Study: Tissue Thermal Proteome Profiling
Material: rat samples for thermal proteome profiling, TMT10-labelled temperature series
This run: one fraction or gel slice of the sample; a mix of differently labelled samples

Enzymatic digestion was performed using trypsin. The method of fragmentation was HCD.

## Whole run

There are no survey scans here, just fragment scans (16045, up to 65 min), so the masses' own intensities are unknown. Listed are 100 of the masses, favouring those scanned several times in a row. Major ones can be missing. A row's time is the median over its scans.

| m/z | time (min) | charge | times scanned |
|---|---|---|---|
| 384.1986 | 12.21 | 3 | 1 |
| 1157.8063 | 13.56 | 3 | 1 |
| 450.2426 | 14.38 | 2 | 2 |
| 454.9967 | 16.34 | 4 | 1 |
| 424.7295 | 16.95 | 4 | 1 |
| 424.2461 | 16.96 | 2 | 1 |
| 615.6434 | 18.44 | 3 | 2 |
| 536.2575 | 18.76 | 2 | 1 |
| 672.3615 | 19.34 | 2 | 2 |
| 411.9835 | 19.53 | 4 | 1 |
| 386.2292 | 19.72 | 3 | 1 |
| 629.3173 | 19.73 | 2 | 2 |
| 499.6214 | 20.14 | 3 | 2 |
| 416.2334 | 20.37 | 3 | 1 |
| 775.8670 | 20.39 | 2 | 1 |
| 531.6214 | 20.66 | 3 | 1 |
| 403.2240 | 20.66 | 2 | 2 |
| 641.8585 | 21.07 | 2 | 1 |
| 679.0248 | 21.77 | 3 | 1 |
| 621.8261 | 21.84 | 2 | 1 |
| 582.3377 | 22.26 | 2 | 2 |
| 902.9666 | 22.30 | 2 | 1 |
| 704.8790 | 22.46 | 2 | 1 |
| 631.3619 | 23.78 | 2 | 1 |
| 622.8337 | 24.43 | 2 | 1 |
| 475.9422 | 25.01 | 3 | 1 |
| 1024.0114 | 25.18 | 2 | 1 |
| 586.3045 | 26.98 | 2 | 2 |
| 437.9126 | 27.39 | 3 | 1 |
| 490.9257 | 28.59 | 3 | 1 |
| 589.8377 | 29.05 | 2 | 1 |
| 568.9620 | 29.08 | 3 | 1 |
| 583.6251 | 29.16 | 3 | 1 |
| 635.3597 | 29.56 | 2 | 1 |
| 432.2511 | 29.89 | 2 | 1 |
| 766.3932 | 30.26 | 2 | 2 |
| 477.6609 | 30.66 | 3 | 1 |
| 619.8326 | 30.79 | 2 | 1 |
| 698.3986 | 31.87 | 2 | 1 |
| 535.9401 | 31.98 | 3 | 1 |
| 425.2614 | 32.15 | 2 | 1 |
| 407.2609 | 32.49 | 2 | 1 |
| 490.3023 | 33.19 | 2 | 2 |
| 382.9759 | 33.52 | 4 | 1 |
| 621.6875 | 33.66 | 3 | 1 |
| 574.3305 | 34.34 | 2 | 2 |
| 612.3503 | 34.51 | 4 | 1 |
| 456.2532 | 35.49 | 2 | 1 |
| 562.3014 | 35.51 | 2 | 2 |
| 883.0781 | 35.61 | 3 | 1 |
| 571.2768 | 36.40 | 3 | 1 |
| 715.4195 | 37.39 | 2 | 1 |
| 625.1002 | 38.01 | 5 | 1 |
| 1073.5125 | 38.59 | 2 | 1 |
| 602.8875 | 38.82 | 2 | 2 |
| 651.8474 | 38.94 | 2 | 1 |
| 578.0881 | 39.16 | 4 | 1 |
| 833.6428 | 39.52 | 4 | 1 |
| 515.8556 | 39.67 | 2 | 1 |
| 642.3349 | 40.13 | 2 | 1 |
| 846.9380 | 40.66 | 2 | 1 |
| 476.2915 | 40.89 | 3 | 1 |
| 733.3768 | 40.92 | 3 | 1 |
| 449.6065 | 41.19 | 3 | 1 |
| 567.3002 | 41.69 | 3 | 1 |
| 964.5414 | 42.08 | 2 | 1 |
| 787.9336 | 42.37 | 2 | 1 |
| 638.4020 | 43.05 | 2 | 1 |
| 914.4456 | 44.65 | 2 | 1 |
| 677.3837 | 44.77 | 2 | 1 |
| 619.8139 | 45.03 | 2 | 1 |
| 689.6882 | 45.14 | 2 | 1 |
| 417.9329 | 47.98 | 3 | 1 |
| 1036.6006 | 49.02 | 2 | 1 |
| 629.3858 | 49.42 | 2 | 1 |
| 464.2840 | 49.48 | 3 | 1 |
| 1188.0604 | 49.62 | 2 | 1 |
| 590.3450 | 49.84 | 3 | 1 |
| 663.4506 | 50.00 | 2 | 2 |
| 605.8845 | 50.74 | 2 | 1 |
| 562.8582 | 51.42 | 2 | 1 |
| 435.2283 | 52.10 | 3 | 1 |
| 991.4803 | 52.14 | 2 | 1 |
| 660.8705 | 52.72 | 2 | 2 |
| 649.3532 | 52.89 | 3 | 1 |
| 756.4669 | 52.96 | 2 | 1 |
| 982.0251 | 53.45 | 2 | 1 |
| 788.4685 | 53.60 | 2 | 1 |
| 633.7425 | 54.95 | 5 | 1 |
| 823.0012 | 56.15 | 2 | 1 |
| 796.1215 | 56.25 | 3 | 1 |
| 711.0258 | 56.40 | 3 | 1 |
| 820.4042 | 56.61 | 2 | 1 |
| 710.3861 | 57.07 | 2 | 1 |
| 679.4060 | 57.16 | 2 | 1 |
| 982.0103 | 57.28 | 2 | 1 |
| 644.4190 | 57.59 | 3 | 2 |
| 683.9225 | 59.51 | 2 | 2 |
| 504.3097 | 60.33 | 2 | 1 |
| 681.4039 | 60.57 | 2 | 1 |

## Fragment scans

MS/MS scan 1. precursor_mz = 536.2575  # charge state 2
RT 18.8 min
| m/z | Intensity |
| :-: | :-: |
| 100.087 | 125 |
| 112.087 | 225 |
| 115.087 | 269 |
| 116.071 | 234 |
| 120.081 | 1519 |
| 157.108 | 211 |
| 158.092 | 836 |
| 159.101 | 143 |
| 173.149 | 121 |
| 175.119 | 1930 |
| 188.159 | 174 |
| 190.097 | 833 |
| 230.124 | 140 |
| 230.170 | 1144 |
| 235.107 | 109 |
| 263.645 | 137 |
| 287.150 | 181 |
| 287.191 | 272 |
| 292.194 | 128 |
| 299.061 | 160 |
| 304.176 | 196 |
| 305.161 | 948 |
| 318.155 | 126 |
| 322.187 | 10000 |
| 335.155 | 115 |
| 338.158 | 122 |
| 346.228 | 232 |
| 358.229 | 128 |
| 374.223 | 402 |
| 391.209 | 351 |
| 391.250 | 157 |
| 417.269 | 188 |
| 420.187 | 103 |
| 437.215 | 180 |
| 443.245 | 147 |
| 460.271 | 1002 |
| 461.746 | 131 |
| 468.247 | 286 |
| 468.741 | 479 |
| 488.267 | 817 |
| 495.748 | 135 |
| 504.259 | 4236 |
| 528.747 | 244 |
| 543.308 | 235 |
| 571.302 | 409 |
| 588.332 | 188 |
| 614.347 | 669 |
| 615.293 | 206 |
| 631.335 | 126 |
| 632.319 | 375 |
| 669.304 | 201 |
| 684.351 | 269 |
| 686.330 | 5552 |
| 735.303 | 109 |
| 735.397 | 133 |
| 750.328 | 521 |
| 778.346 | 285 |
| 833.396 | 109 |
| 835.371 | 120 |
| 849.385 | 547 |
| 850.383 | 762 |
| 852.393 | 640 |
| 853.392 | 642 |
Best hit: (tmt)-GSNM(ox)DFR 99%
Fragment assignments:
112.087,R-17 immonium
120.081,F immonium
157.108,y(1)-18
158.092,y(1)-17
175.119,y(1)
230.170,intact tag
287.191,b(1)
304.176,y(2)-18
305.161,y(2)-17
322.187,y(2)
346.228,a(2)
374.223,b(2)
420.187,y(3)-17
437.215,y(3)
460.271,a(3)
488.267,b(3)
504.259,parent-64(2+)
571.302,b(4)-64
686.330,b(5)-64
750.328,b(5)
833.396,b(6)-64

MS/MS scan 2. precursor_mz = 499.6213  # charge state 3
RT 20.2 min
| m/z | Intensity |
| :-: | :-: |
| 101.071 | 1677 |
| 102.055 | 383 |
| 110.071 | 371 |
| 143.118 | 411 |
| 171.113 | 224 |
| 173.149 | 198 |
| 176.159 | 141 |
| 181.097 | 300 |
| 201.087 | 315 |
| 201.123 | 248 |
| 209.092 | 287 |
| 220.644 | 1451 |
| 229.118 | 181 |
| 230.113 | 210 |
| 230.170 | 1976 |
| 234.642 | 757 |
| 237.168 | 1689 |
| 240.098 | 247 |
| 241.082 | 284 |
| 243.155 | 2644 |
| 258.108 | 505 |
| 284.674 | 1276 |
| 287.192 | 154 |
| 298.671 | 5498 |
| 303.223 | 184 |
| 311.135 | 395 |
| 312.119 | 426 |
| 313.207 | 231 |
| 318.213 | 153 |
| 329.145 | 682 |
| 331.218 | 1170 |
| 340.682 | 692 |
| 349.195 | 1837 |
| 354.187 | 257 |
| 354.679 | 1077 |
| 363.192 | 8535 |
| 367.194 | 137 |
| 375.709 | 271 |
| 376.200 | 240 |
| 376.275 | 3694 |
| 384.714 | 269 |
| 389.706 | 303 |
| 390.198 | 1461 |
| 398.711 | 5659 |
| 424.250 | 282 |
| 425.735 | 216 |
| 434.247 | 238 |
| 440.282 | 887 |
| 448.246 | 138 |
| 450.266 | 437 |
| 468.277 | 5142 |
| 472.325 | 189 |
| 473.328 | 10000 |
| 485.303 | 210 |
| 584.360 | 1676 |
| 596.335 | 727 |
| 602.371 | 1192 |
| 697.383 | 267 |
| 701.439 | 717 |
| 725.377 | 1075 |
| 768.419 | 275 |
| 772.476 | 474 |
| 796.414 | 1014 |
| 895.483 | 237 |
Best hit: (tmt)-THQEAVEPK(tmt) 99%
Fragment assignments:
101.071,Q immonium
102.055,E immonium
110.071,H immonium
143.118,int. AV-28
171.113,int. AV
201.087,int. EA
201.123,int. VE-28
229.118,int. VE
230.113,int. QE-28
230.170,intact tag
234.642,b(2)(2+)
237.168,y(2)(2+)
240.098,int. QE-18
258.108,int. QE
298.671,b(3)(2+)
303.223,a(1)
311.135,int. QEA-18
329.145,int. QEA
331.218,b(1)
354.187,b(4)-18(2+)
354.679,b(4)-17(2+)
363.192,b(4)(2+)
376.275,y(1)
389.706,b(5)-18(2+)
390.198,b(5)-17(2+)
398.711,b(5)(2+)
440.282,a(2)
448.246,b(6)(2+)
450.266,b(2)-18
468.277,b(2)
473.328,y(2)
584.360,y(3)-18
596.335,b(3)
602.371,y(3)
697.383,a(4)
701.439,y(4)
725.377,b(4)
768.419,a(5)
772.476,y(5)
796.414,b(5)
895.483,b(6)

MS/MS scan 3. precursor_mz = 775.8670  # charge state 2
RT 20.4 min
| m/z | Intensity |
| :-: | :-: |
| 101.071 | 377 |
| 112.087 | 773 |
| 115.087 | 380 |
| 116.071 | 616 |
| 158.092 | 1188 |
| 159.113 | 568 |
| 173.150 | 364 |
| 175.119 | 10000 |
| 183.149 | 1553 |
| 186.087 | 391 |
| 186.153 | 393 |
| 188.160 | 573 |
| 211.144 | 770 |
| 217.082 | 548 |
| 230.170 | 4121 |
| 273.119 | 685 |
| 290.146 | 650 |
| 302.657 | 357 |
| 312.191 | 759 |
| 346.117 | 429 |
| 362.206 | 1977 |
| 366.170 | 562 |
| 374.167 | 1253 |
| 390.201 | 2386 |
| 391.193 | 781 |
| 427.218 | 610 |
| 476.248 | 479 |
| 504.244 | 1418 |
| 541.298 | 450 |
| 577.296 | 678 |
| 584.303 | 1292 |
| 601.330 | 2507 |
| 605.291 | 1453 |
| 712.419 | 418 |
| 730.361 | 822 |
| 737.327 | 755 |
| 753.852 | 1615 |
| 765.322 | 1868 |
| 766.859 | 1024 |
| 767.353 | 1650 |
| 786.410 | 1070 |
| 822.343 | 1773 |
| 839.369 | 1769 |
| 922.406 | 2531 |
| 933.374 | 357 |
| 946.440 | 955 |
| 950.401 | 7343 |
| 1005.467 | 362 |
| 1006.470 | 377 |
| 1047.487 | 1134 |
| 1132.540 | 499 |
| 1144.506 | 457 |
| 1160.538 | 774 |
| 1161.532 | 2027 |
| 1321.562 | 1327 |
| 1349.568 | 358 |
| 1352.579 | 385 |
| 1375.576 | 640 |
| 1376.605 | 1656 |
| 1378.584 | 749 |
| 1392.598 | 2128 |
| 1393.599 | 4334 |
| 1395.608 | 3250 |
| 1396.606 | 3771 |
Best hit: (tmt)-C(cam)NTC(cam)GQPITDR 99%
Fragment assignments:
101.071,Q immonium
112.087,R-17 immonium
158.092,y(1)-17
175.119,y(1)
183.149,int. PI-28
186.087,int. GQ
211.144,int. PI
217.082,int. TD
230.170,intact tag
273.119,y(2)-17
290.146,y(2)
312.191,int. PIT
346.117,int. C(cam)GQ
362.206,a(1)
374.167,y(3)-17
390.201,b(1)
391.193,y(3)
427.218,int. PITD
476.248,a(2)
504.244,b(2)
577.296,a(3)
584.303,y(5)-17
601.330,y(5)
605.291,b(3)
737.327,a(4)
765.322,b(4)
766.859,parent-18(2+)
767.353,parent-17(2+)
786.410,y(7)
822.343,b(5)
922.406,a(6)
933.374,b(6)-17
946.440,y(8)
950.401,b(6)
1047.487,y(9)
1132.540,a(8)
1144.506,y(10)-17
1160.538,b(8)
1161.532,y(10)
1376.605,b(10)

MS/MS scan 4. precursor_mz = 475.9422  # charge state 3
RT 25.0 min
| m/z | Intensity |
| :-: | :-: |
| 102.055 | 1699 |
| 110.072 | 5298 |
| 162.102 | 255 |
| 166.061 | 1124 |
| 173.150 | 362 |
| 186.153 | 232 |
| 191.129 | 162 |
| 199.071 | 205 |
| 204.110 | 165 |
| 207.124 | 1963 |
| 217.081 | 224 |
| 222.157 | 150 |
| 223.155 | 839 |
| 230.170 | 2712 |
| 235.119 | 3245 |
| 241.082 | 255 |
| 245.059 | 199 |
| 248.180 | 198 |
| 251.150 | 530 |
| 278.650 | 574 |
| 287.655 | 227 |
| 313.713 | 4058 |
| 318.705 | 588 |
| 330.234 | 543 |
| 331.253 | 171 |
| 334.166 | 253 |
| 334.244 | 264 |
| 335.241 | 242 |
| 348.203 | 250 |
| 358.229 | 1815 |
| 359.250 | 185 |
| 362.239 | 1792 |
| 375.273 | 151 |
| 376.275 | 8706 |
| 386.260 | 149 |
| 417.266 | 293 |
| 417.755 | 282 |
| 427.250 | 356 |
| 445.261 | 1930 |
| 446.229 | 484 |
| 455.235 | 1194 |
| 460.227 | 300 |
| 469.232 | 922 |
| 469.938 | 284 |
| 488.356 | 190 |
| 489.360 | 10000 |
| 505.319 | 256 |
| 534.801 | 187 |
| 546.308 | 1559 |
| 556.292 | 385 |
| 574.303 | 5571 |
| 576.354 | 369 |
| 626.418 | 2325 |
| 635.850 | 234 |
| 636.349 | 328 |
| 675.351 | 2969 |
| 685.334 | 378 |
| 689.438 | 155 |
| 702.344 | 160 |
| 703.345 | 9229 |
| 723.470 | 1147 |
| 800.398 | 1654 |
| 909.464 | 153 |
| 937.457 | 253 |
Best hit: (tmt)-QSEEPHIK(tmt) 99%
Fragment assignments:
102.055,E immonium
110.072,H immonium
199.071,int. SE-18
207.124,int. PH-28
217.081,int. SE
223.155,int. HI-28
230.170,intact tag
235.119,int. PH
251.150,int. HI
313.713,y(3)(2+)
330.234,a(1)
348.203,int. PHI
358.229,b(1)
359.250,y(1)-17
362.239,y(4)(2+)
376.275,y(1)
417.266,a(2)
417.755,y(5)-18(2+)
427.250,b(2)-18
445.261,b(2)
460.227,b(6)-18(2+)
469.232,b(6)(2+)
469.938,parent-18(3+)
489.360,y(2)
534.801,y(7)(2+)
546.308,a(3)
556.292,b(3)-18
574.303,b(3)
626.418,y(3)
675.351,a(4)
685.334,b(4)-18
703.345,b(4)
723.470,y(4)
800.398,b(5)
909.464,a(6)
937.457,b(6)

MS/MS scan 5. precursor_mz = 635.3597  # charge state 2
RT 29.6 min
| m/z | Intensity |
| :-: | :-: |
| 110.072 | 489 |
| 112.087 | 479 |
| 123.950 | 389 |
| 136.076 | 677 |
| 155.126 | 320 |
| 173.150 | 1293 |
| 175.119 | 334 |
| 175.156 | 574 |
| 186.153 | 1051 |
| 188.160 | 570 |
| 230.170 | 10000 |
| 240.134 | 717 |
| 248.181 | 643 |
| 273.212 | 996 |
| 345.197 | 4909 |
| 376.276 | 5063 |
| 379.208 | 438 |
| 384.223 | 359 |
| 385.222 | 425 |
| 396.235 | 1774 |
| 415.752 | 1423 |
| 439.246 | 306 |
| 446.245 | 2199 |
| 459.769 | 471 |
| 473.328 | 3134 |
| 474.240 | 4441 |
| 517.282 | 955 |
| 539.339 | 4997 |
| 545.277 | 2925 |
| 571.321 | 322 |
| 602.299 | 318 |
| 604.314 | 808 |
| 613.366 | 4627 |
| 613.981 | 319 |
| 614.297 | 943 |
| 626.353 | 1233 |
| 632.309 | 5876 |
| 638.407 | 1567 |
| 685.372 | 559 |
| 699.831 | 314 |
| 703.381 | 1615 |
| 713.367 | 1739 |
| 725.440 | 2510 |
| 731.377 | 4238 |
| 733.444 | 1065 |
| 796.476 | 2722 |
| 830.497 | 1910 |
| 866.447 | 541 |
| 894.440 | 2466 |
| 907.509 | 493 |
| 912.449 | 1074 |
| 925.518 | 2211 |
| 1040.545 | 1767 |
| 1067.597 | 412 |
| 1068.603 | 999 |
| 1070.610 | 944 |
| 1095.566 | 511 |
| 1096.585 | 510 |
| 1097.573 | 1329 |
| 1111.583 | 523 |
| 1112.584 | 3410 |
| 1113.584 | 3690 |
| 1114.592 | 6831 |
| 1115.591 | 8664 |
Best hit: (tmt)-DEASVYK(tmt) 99%
Fragment assignments:
136.076,Y immonium
230.170,intact tag
345.197,b(1)
376.276,y(1)
446.245,a(2)
474.240,b(2)
517.282,a(3)
539.339,y(2)
545.277,b(3)
604.314,a(4)
614.297,b(4)-18
626.353,parent-18(2+)
632.309,b(4)
638.407,y(3)
703.381,a(5)
713.367,b(5)-18
725.440,y(4)
731.377,b(5)
796.476,y(5)
866.447,a(6)
894.440,b(6)
907.509,y(6)-18
925.518,y(6)

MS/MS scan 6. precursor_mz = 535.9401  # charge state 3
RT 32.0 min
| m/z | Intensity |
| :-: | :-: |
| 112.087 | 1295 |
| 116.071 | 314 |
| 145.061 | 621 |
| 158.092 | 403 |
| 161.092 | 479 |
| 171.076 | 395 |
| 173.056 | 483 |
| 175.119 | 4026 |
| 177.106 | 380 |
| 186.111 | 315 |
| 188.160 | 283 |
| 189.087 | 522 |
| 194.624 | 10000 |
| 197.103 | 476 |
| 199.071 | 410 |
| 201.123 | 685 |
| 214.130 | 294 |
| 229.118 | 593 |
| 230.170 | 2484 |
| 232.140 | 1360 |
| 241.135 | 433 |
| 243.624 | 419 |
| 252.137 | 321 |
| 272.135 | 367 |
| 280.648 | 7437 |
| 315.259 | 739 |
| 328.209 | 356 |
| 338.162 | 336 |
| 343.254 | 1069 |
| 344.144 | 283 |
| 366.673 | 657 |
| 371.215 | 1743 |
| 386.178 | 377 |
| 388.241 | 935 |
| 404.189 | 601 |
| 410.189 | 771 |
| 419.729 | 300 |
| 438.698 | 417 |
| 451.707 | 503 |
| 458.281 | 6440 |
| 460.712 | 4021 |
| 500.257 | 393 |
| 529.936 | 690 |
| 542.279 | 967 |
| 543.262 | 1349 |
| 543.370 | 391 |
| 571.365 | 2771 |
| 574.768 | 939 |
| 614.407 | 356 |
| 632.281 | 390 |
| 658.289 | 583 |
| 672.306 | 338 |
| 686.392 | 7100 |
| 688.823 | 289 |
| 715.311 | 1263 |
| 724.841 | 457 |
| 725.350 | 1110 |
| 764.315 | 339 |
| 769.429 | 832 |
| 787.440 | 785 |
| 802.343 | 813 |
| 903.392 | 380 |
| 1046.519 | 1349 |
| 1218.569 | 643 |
Best hit: (tmt)-LDLDTSGDGDGRR 99%
Fragment assignments:
112.087,R-17 immonium
145.061,int. SG
158.092,y(1)-17
161.092,int. TS-28
171.076,int. TS-18
173.056,int. GD
175.119,y(1)
186.111,y(3)-17(2+)
189.087,int. TS
194.624,y(3)(2+)
201.123,int. DL-28
214.130,int. GR
229.118,int. DL
230.170,intact tag
243.624,y(4)-17(2+)
252.137,y(4)(2+)
272.135,y(5)-17(2+)
280.648,y(5)(2+)
315.259,a(1)
338.162,y(6)(2+)
343.254,b(1)
344.144,int. DLD
366.673,y(7)(2+)
371.215,y(3)-17
386.178,int. GDGR
388.241,y(3)
410.189,y(8)(2+)
451.707,y(9)-18(2+)
458.281,b(2)
460.712,y(9)(2+)
529.936,parent-18(3+)
542.279,y(5)-18
543.262,y(5)-17
543.370,a(3)
571.365,b(3)
574.768,y(11)(2+)
632.281,y(12)(2+)
658.289,y(6)-17
686.392,b(4)
715.311,y(7)-17
769.429,b(5)-18
787.440,b(5)
802.343,y(8)-17
903.392,y(9)-17
1046.519,b(8)
1218.569,b(10)

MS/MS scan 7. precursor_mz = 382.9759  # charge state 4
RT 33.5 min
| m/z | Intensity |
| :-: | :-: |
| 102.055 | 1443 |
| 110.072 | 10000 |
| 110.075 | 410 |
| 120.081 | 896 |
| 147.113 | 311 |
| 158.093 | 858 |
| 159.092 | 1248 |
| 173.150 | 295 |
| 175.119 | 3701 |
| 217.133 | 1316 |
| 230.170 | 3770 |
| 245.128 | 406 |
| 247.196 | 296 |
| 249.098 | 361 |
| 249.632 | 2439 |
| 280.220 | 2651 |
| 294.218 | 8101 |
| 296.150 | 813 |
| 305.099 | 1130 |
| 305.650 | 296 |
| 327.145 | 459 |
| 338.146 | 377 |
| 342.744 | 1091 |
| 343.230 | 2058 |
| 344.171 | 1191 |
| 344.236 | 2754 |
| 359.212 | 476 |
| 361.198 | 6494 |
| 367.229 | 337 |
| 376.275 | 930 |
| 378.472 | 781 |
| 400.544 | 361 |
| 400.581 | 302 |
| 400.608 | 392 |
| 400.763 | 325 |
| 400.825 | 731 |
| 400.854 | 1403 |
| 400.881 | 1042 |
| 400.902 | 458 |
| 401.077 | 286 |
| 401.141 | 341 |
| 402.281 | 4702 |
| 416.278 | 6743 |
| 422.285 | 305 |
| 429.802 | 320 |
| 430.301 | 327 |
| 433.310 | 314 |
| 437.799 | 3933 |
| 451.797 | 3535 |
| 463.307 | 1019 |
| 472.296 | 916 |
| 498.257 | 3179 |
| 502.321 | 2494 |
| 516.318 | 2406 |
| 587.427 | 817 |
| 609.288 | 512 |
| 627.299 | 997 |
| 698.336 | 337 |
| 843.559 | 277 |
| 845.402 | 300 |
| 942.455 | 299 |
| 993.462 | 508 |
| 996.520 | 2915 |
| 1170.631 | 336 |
Best hit: (tmt)-K(tmt)PFAEHWR 99%
Fragment assignments:
102.055,E immonium
110.072,H immonium
120.081,F immonium
158.093,y(1)-17
159.092,W immonium
175.119,y(1)
217.133,int. PF-28
230.170,intact tag
245.128,int. PF
249.632,y(3)(2+)
294.218,b(1)(2+)
338.146,int. AEH
342.744,b(2)(2+)
344.171,y(2)-17
361.198,y(2)
378.472,parent-18(4+)
416.278,b(3)(2+)
451.797,b(4)(2+)
498.257,y(3)
516.318,b(5)(2+)
587.427,b(1)
609.288,y(4)-18
627.299,y(4)
698.336,y(5)
845.402,y(6)
942.455,y(7)

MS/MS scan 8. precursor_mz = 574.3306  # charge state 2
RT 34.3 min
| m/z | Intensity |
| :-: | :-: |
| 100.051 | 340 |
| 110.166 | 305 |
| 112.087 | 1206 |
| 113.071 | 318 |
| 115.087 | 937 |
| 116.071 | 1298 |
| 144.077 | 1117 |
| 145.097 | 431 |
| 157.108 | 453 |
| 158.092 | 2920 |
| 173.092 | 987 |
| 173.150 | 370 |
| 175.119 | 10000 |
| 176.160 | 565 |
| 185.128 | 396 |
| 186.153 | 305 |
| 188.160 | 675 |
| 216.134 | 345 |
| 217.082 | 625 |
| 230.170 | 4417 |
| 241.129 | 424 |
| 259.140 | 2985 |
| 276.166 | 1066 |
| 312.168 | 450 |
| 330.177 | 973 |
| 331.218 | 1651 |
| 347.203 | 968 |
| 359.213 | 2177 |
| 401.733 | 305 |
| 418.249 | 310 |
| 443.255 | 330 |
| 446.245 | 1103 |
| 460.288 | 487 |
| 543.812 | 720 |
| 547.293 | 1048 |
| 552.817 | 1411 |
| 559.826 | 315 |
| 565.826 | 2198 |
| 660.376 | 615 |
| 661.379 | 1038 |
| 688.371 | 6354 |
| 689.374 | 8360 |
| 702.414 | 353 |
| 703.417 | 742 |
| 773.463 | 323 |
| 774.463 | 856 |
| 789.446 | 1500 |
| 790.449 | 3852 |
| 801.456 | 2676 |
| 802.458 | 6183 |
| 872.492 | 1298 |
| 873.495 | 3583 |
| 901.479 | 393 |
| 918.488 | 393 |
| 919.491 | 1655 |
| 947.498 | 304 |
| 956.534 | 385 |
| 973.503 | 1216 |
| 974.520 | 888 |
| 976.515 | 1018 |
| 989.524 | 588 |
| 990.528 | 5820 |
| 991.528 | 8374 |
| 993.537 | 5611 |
Best hit: (tmt)-ESELLATR 99%
Fragment assignments:
112.087,R-17 immonium
157.108,y(1)-18
158.092,y(1)-17
175.119,y(1)
230.170,intact tag
259.140,y(2)-17
276.166,y(2)
330.177,y(3)-17
331.218,a(1)
347.203,y(3)
359.213,b(1)
418.249,a(2)
446.245,b(2)
460.288,y(4)
547.293,a(3)
660.376,a(4)
688.371,b(4)
702.414,y(6)
773.463,a(5)
789.446,y(7)
801.456,b(5)
872.492,b(6)

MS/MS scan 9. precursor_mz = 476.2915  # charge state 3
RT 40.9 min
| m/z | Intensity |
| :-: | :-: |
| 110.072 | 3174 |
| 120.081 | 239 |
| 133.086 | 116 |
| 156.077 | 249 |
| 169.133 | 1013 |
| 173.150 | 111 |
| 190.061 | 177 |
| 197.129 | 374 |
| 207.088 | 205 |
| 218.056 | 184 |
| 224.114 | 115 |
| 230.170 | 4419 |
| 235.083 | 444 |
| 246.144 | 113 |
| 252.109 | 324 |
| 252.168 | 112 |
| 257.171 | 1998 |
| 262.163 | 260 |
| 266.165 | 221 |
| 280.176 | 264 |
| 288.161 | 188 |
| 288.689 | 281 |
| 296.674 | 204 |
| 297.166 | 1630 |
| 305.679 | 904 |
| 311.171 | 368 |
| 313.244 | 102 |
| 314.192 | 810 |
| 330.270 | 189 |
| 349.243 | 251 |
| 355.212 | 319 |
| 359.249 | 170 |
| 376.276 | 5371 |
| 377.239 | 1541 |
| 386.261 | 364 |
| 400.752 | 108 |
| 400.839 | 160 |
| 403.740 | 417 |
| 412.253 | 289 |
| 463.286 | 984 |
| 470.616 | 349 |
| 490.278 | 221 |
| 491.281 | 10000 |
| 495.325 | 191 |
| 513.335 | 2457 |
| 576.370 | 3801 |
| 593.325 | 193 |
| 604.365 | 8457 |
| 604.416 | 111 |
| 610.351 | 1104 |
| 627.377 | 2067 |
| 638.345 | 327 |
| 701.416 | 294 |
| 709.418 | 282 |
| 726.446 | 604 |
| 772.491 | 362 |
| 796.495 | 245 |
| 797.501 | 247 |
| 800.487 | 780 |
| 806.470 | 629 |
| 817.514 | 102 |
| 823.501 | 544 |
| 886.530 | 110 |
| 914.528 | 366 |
Best hit: (tmt)-FNIPVNHK(tmt) 99%
Fragment assignments:
110.072,H immonium
120.081,F immonium
169.133,int. PV-28
197.129,int. PV
224.114,int. NH-28
230.170,intact tag
252.109,int. NH
257.171,y(2)(2+)
305.679,y(3)-17(2+)
311.171,int. PVN
314.192,y(3)(2+)
349.243,a(1)
355.212,y(4)-17(2+)
359.249,y(1)-17
376.276,y(1)
377.239,b(1)
403.740,y(5)-17(2+)
412.253,y(5)(2+)
463.286,a(2)
470.616,parent-17(3+)
491.281,b(2)
495.325,y(2)-18
513.335,y(2)
576.370,a(3)
604.365,b(3)
610.351,y(3)-17
627.377,y(3)
701.416,b(4)
709.418,y(4)-17
726.446,y(4)
772.491,a(5)
800.487,b(5)
806.470,y(5)-17
823.501,y(5)
886.530,a(6)
914.528,b(6)

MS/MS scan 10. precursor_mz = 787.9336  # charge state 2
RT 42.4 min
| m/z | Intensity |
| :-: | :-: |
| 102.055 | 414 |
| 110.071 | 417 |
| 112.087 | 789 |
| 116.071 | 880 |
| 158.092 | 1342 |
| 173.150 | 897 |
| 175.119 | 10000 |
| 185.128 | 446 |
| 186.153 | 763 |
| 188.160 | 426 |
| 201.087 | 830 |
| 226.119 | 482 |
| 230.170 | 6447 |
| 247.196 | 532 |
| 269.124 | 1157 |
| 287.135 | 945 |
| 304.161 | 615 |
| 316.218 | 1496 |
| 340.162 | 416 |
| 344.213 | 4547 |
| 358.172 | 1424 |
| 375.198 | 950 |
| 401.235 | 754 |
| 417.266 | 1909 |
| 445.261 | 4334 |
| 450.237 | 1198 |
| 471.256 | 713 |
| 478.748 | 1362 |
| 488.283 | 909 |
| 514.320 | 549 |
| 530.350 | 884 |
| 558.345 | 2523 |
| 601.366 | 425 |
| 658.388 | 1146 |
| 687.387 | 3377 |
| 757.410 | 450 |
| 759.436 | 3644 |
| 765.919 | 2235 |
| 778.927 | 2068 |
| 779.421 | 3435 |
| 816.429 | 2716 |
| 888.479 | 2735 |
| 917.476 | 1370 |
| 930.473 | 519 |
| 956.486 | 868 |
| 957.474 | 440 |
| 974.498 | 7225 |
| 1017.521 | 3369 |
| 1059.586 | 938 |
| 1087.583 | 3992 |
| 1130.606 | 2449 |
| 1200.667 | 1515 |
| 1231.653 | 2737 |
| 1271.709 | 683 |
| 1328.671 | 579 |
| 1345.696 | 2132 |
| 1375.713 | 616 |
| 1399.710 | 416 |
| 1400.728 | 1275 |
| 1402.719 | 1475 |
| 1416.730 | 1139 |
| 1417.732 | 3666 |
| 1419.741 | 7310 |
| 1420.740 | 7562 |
Best hit: (tmt)-NTIEETGILAER 99%
Fragment assignments:
102.055,E immonium
112.087,R-17 immonium
158.092,y(1)-17
175.119,y(1)
185.128,int. LA
201.087,int. AE
230.170,intact tag
287.135,y(2)-17
304.161,y(2)
316.218,a(1)
344.213,b(1)
358.172,y(3)-17
375.198,y(3)
417.266,a(2)
445.261,b(2)
471.256,y(4)-17
488.283,y(4)
530.350,a(3)
558.345,b(3)
601.366,y(5)
658.388,y(6)
687.387,b(4)
759.436,y(7)
778.927,parent-18(2+)
779.421,parent-17(2+)
816.429,b(5)
888.479,y(8)
917.476,b(6)
956.486,b(7)-18
957.474,b(7)-17
974.498,b(7)
1017.521,y(9)
1059.586,a(8)
1087.583,b(8)
1130.606,y(10)
1200.667,b(9)
1231.653,y(11)
1271.709,b(10)

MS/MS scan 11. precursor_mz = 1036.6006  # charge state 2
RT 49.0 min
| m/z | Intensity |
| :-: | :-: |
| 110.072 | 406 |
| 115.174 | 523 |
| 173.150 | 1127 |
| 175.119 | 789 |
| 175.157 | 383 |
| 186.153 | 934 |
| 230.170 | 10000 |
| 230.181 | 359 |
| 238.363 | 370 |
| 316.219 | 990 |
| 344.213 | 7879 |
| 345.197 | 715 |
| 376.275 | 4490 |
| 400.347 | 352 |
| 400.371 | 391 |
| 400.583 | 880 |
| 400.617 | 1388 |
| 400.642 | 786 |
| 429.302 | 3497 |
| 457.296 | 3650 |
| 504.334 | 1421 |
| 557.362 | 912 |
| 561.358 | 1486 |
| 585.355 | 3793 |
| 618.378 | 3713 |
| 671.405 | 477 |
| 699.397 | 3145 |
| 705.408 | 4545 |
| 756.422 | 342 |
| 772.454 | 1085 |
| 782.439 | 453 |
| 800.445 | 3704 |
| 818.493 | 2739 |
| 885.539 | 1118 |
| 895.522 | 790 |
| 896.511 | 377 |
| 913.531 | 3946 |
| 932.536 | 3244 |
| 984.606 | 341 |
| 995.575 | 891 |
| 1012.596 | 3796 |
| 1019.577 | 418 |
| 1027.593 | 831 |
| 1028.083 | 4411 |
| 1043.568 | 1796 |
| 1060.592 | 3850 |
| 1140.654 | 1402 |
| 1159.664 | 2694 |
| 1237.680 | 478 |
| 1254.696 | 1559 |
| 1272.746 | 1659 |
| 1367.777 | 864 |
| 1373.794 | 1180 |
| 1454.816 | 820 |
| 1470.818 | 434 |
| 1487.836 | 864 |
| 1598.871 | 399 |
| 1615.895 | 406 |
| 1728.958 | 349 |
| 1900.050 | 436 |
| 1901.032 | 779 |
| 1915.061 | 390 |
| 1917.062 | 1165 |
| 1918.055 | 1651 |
Best hit: (tmt)-NIQNTLVQNLSGGQK(tmt) 99%
Fragment assignments:
230.170,intact tag
316.219,a(1)
344.213,b(1)
376.275,y(1)
429.302,a(2)
457.296,b(2)
504.334,y(2)
557.362,a(3)
561.358,y(3)
585.355,b(3)
618.378,y(4)
671.405,a(4)
699.397,b(4)
705.408,y(5)
772.454,a(5)
782.439,b(5)-18
800.445,b(5)
818.493,y(6)
885.539,a(6)
895.522,b(6)-18
896.511,b(6)-17
913.531,b(6)
932.536,y(7)
984.606,a(7)
995.575,b(7)-17
1012.596,b(7)
1027.593,parent-18(2+)
1028.083,parent-17(2+)
1043.568,y(8)-17
1060.592,y(8)
1140.654,b(8)
1159.664,y(9)
1237.680,b(9)-17
1254.696,b(9)
1272.746,y(10)
1367.777,b(10)
1373.794,y(11)
1454.816,b(11)
1470.818,y(12)-17
1487.836,y(12)
1598.871,y(13)-17
1615.895,y(13)

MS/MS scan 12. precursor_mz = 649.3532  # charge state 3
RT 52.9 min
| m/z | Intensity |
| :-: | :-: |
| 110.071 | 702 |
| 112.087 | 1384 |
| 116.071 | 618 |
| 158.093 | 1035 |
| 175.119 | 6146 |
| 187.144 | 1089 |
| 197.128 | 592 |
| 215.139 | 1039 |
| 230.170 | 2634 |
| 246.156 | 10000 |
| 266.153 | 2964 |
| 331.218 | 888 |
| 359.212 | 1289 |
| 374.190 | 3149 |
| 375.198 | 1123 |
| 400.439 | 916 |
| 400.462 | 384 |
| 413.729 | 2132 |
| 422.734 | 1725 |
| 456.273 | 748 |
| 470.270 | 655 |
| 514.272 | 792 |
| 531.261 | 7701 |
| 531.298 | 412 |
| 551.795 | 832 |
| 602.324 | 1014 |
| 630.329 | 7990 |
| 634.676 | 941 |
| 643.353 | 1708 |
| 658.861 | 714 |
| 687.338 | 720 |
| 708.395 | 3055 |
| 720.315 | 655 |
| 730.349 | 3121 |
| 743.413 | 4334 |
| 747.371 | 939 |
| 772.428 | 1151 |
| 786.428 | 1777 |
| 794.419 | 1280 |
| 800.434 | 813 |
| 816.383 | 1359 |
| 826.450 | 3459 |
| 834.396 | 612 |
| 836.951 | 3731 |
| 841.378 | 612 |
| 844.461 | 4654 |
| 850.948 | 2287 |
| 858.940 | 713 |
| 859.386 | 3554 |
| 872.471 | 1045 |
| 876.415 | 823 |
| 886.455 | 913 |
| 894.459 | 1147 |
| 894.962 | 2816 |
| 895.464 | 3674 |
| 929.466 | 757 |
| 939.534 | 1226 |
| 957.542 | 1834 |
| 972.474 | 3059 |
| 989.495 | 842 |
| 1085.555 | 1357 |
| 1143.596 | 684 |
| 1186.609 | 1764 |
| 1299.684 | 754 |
Best hit: (tmt)-EGDVLTLLESEREAR 99%
Fragment assignments:
112.087,R-17 immonium
158.093,y(1)-17
175.119,y(1)
187.144,int. LT-28
197.128,int. LT-18
215.139,int. LT
230.170,intact tag
246.156,y(2)
266.153,y(4)(2+)
331.218,a(1)
359.212,b(1)
374.190,y(6)(2+)
375.198,y(3)
514.272,y(4)-17
531.261,b(3)
531.298,y(4)
551.795,y(9)(2+)
602.324,y(10)(2+)
630.329,b(4)
643.353,parent-18(3+)
658.861,y(11)(2+)
708.395,y(12)(2+)
730.349,y(6)-17
743.413,b(5)
747.371,y(6)
786.428,b(12)(2+)
794.419,y(14)(2+)
826.450,b(6)-18
844.461,b(6)
850.948,b(13)(2+)
859.386,y(7)-17
876.415,y(7)
939.534,b(7)-18
957.542,b(7)
972.474,y(8)-17
989.495,y(8)
1085.555,y(9)-17
1186.609,y(10)-17
1299.684,y(11)-17

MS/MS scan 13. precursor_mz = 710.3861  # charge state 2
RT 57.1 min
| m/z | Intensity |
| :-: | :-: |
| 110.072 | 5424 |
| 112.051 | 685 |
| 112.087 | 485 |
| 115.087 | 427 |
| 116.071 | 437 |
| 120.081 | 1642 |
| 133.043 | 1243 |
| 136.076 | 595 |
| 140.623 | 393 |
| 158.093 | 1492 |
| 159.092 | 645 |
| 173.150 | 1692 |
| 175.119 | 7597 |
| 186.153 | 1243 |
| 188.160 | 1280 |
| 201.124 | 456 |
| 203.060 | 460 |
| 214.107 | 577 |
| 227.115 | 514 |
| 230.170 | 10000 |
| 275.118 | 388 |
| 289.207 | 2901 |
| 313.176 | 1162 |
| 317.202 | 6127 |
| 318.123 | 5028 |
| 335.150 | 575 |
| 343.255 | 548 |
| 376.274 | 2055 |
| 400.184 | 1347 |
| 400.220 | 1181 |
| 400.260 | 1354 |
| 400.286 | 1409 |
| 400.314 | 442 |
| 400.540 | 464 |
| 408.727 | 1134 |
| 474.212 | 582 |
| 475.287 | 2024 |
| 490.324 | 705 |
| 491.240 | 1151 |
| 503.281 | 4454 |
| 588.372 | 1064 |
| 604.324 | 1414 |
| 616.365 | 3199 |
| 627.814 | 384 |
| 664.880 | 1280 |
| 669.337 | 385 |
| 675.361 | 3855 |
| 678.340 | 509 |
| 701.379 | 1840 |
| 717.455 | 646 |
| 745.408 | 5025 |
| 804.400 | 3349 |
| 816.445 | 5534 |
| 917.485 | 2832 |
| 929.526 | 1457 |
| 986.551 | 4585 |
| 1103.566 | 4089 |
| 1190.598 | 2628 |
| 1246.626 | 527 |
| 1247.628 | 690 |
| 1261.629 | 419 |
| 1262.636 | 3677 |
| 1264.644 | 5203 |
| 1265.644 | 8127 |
Best hit: (tmt)-SWIEALGVC(cam)R 99%
Fragment assignments:
112.087,R-17 immonium
133.043,C(cam) immonium
158.093,y(1)-17
159.092,W immonium
175.119,y(1)
230.170,intact tag
289.207,a(1)
317.202,b(1)
318.123,y(2)-17
335.150,y(2)
474.212,y(4)-17
475.287,a(2)
491.240,y(4)
503.281,b(2)
588.372,a(3)
604.324,y(5)
616.365,b(3)
675.361,y(6)
701.379,parent-18(2+)
745.408,b(4)
804.400,y(7)
816.445,b(5)
917.485,y(8)
929.526,b(6)
986.551,b(7)
1103.566,y(9)

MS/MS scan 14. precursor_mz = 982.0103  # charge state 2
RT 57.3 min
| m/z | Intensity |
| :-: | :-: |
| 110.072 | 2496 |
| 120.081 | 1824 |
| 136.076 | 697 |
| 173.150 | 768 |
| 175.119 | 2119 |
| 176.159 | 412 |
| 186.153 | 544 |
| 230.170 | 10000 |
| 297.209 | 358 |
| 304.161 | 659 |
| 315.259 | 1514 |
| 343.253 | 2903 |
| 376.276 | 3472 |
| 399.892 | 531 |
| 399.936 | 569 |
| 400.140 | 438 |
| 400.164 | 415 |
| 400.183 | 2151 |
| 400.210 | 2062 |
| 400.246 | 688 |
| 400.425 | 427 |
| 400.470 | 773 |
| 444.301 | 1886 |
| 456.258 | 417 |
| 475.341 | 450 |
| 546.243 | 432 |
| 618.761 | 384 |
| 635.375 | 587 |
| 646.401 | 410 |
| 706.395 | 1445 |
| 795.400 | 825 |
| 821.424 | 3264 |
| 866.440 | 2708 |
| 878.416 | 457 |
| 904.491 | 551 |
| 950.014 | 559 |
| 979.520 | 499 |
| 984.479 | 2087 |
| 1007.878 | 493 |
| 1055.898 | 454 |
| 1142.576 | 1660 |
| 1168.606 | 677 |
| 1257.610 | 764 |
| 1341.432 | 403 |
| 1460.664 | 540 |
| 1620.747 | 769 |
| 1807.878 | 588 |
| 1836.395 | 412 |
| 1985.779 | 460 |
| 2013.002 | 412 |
Best hit: (tmt)-ITFDDYIAC(cam)C(cam)VK(tmt) 99%
Fragment assignments:
120.081,F immonium
136.076,Y immonium
230.170,intact tag
315.259,a(1)
343.253,b(1)
376.276,y(1)
444.301,b(2)
475.341,y(2)
635.375,y(3)
706.395,b(4)
795.400,y(4)
821.424,b(5)
866.440,y(5)
979.520,y(6)
984.479,b(6)
1142.576,y(7)
1168.606,b(8)
1257.610,y(8)
1620.747,y(11)

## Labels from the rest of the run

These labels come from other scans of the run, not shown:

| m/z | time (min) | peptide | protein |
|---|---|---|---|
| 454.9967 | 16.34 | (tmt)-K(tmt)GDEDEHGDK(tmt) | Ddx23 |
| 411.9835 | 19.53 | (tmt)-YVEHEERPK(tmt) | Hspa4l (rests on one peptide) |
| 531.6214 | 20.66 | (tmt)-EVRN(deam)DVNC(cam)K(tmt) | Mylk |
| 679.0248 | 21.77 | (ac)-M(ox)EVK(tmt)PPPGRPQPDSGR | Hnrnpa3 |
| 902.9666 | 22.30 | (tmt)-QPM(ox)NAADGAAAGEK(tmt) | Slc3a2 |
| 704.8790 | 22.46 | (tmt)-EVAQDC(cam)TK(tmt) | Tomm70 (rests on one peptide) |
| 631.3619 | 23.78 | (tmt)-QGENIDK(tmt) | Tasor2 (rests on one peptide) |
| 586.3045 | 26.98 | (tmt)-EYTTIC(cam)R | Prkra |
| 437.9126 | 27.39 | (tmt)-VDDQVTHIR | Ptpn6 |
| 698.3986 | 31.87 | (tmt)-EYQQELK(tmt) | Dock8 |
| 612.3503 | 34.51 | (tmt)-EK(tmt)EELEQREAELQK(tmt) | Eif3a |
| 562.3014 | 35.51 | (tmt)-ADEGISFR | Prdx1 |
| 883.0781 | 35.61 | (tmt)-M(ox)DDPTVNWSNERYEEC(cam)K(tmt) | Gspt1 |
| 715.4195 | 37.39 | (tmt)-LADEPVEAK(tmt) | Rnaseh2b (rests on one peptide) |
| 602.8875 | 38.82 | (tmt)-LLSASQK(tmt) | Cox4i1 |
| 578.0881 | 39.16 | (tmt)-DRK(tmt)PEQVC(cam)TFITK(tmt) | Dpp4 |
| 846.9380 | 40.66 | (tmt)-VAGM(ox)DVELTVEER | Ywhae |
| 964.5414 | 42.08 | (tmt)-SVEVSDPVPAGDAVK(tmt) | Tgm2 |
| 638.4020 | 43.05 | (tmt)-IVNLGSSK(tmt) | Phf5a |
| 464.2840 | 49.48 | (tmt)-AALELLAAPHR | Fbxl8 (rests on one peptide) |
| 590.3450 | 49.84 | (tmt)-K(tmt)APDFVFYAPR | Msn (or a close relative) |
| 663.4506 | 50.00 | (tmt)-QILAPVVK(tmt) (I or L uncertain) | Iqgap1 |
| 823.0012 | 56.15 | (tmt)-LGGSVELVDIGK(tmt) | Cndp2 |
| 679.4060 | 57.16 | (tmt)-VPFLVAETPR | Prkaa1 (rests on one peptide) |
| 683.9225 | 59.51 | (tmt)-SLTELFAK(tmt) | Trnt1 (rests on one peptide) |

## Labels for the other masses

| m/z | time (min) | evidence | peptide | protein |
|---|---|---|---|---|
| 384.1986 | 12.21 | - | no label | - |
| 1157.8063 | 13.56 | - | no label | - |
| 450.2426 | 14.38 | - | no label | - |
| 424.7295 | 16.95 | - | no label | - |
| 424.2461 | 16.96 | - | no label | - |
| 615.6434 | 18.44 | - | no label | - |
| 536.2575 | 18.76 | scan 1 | (tmt)-GSNM(ox)DFR | Eif4h |
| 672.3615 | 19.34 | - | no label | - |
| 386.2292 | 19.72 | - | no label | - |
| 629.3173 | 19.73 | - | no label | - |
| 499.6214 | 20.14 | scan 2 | (tmt)-THQEAVEPK(tmt) | Hemgn |
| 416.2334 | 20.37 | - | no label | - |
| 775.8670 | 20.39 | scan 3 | (tmt)-C(cam)NTC(cam)GQPITDR | Zyx |
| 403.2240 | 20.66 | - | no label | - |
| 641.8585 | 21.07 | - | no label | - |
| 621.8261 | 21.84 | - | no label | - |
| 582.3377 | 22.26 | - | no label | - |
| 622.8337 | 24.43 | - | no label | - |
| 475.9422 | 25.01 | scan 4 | (tmt)-QSEEPHIK(tmt) | Dock10 |
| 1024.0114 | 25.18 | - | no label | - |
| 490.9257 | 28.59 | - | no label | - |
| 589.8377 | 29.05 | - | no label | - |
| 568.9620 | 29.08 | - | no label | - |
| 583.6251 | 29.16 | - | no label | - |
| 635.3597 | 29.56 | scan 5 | (tmt)-DEASVYK(tmt) | Oga |
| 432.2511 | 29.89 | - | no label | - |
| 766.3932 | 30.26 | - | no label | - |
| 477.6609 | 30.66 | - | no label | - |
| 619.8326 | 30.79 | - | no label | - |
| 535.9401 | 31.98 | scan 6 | (tmt)-LDLDTSGDGDGRR | Siglec1 |
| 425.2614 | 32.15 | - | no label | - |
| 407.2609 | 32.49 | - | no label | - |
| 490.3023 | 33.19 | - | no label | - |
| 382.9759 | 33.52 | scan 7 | (tmt)-K(tmt)PFAEHWR | Sdha |
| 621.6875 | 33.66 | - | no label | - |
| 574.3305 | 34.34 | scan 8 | (tmt)-ESELLATR | Eea1 |
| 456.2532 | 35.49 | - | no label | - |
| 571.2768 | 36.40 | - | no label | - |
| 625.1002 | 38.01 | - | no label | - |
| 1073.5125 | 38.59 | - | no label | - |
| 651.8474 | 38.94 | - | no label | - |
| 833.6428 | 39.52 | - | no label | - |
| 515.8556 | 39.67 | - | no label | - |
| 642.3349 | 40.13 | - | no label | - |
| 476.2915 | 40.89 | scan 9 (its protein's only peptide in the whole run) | (tmt)-FNIPVNHK(tmt) | Cfi (rests on one peptide) |
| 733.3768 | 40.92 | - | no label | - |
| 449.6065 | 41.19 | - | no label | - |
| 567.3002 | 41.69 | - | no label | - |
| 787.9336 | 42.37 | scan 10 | (tmt)-NTIEETGILAER | Lamc1 |
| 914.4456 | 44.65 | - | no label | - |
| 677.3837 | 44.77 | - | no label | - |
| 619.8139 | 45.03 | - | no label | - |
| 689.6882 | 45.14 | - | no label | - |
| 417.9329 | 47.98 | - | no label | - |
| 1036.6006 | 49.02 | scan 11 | (tmt)-NIQNTLVQNLSGGQK(tmt) | Abca8a |
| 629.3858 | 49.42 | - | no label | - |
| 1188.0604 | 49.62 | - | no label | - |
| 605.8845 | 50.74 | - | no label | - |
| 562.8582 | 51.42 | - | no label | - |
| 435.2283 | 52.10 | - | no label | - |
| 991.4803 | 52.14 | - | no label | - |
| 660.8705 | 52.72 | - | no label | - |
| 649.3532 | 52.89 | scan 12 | (tmt)-EGDVLTLLESEREAR | Rps28 |
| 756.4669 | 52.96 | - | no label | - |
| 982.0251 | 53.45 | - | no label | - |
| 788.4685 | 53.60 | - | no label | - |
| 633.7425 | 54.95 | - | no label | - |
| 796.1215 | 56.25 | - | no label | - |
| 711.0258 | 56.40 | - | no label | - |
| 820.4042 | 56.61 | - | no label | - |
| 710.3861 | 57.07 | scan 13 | (tmt)-SWIEALGVC(cam)R | Mrc2 |
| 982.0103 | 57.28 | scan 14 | (tmt)-ITFDDYIAC(cam)C(cam)VK(tmt) | Sri |
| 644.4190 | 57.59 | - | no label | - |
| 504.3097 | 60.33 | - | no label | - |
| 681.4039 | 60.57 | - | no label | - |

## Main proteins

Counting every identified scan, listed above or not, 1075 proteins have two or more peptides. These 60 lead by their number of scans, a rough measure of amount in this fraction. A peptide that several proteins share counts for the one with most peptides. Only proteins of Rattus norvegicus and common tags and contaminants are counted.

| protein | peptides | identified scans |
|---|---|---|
| Albumin (Alb, P02770) | 24 | 31 |
| Hemoglobin subunit beta-1 (Hbb, P02091) | 13 | 26 |
| Alpha-actinin-4 (Actn4, Q9QXQ0) | 18 | 25 |
| Moesin (Msn, O35763) | 16 | 24 |
| Filamin A (Flna, A0A8I5ZV49) | 21 | 22 |
| Heterogeneous nuclear ribonucleoprotein A1 (Hnrnpa1, P04256) | 6 | 20 |
| Talin 1 (Tln1, G3V852) | 17 | 19 |
| Lymphocyte cytosolic protein 1 (Lcp1, A0A8I6G984) | 15 | 18 |
| Actin, cytoplasmic 2 (Actg1, P63259) (or a close relative) | 14 | 18 |
| Myosin-9 (Myh9, Q62812) | 14 | 18 |
| Spectrin alpha chain, non-erythrocytic 1 (Sptan1, P16086) | 12 | 18 |
| Hemoglobin subunit alpha-1/2 (Hba1, P01946) | 9 | 16 |
| Protease 1 (P15636, Achromobacter lyticus), a common contaminant | 9 | 15 |
| Peptidyl-prolyl cis-trans isomerase A (Ppia, P10111) | 7 | 15 |
| Serotransferrin (Tf, P12346) | 12 | 14 |
| Spectrin beta chain (Sptbn1, A6JQC5) | 12 | 14 |
| Ribosome-binding protein 1 (Rrbp1, F1M853) | 11 | 14 |
| Polyadenylate-binding protein 1 (Pabpc1, Q9EPH8) | 10 | 14 |
| Heat shock protein HSP 90-alpha (Hsp90aa1, P82995) | 12 | 13 |
| Vinculin (Vcl, P85972) | 12 | 13 |
| RT1 class I histocompatibility antigen, AA alpha chain (P16391) | 10 | 13 |
| Heterogeneous nuclear ribonucleoprotein A3 (Hnrnpa3, Q6URK4) | 8 | 12 |
| 14-3-3 protein epsilon (Ywhae, P62260) | 7 | 12 |
| 14-3-3 protein zeta/delta (Ywhaz, P63102) | 6 | 12 |
| Alpha-1-inhibitor 3 (A1i3, P14046) | 11 | 11 |
| Nucleoprotein TPR (Tpr, F1MA98) | 11 | 11 |
| Nuclear mitotic apparatus protein 1 (Numa1, F1LW91) | 11 | 11 |
| Vimentin (Vim, P31000) | 10 | 11 |
| Heat shock cognate 71 kDa protein (Hspa8, P63018) | 9 | 11 |
| Transitional endoplasmic reticulum ATPase (Vcp, P46462) | 9 | 11 |
| Myosin light chain kinase, smooth muscle (Mylk, D3ZFU9) | 9 | 11 |
| Complement C3 (C3, P01026) | 8 | 11 |
| Adenylyl cyclase-associated protein 1 (Cap1, Q08163) | 6 | 11 |
| Protein disulfide-isomerase (P4hb, P04785) | 10 | 10 |
| Annexin A3 (Anxa3, P14669) | 9 | 10 |
| ATP synthase F(1) complex subunit alpha, mitochondrial (Atp5f1a, P15999) | 8 | 10 |
| A-kinase anchor protein 12 (Akap12, Q5QD51) | 7 | 10 |
| Annexin A6 (Anxa6, P48037) | 7 | 10 |
| Profilin-1 (Pfn1, P62963) | 5 | 10 |
| Endoplasmic reticulum chaperone BiP (Hspa5, P06761) | 5 | 10 |
| 0 beta-2 globin (0 beta-2 globin, Q62670) | 4 | 10 |
| Ezrin (Ezr, P31977) | 3 | 10 |
| Plectin (Plec, P30427) | 9 | 9 |
| AHNAK nucleoprotein (Ahnak, A0ABK0LFP9) | 9 | 9 |
| Elongation factor 2 (Eef2, P05197) | 7 | 9 |
| Protein disulfide-isomerase A3 (Pdia3, P11598) | 7 | 9 |
| Actin-related protein 3 (Actr3, Q4V7C7) | 6 | 9 |
| LIM and SH3 domain protein 1 (Lasp1, Q99MZ8) | 5 | 9 |
| Dipeptidyl peptidase 4 (Dpp4, P14740) | 4 | 9 |
| Heterogeneous nuclear ribonucleoproteins A2/B1 (Hnrnpa2b1, A7VJC2) | 4 | 9 |
| GRIP and coiled-coil domain-containing protein 2 (Gcc2, D3ZZL9) | 8 | 8 |
| Heparan sulfate proteoglycan 2 (Hspg2, F1LTJ5) | 8 | 8 |
| 60 kDa heat shock protein, mitochondrial (Hspd1, P63039) | 7 | 8 |
| Tyrosine-protein phosphatase non-receptor type 6 (Ptpn6, P81718) | 7 | 8 |
| Thrombospondin-1 (Thbs1, A0A0G2JV24) | 7 | 8 |
| Eukaryotic translation initiation factor 3 subunit A (Eif3a, Q1JU68) | 6 | 8 |
| Calreticulin (Calr, P18418) | 6 | 8 |
| Nucleolin (Ncl, P13383) | 6 | 8 |
| Parkinson disease protein 7 homolog (Park7, O88767) | 6 | 8 |
| Cofilin-1 (Cfl1, P45592) | 6 | 8 |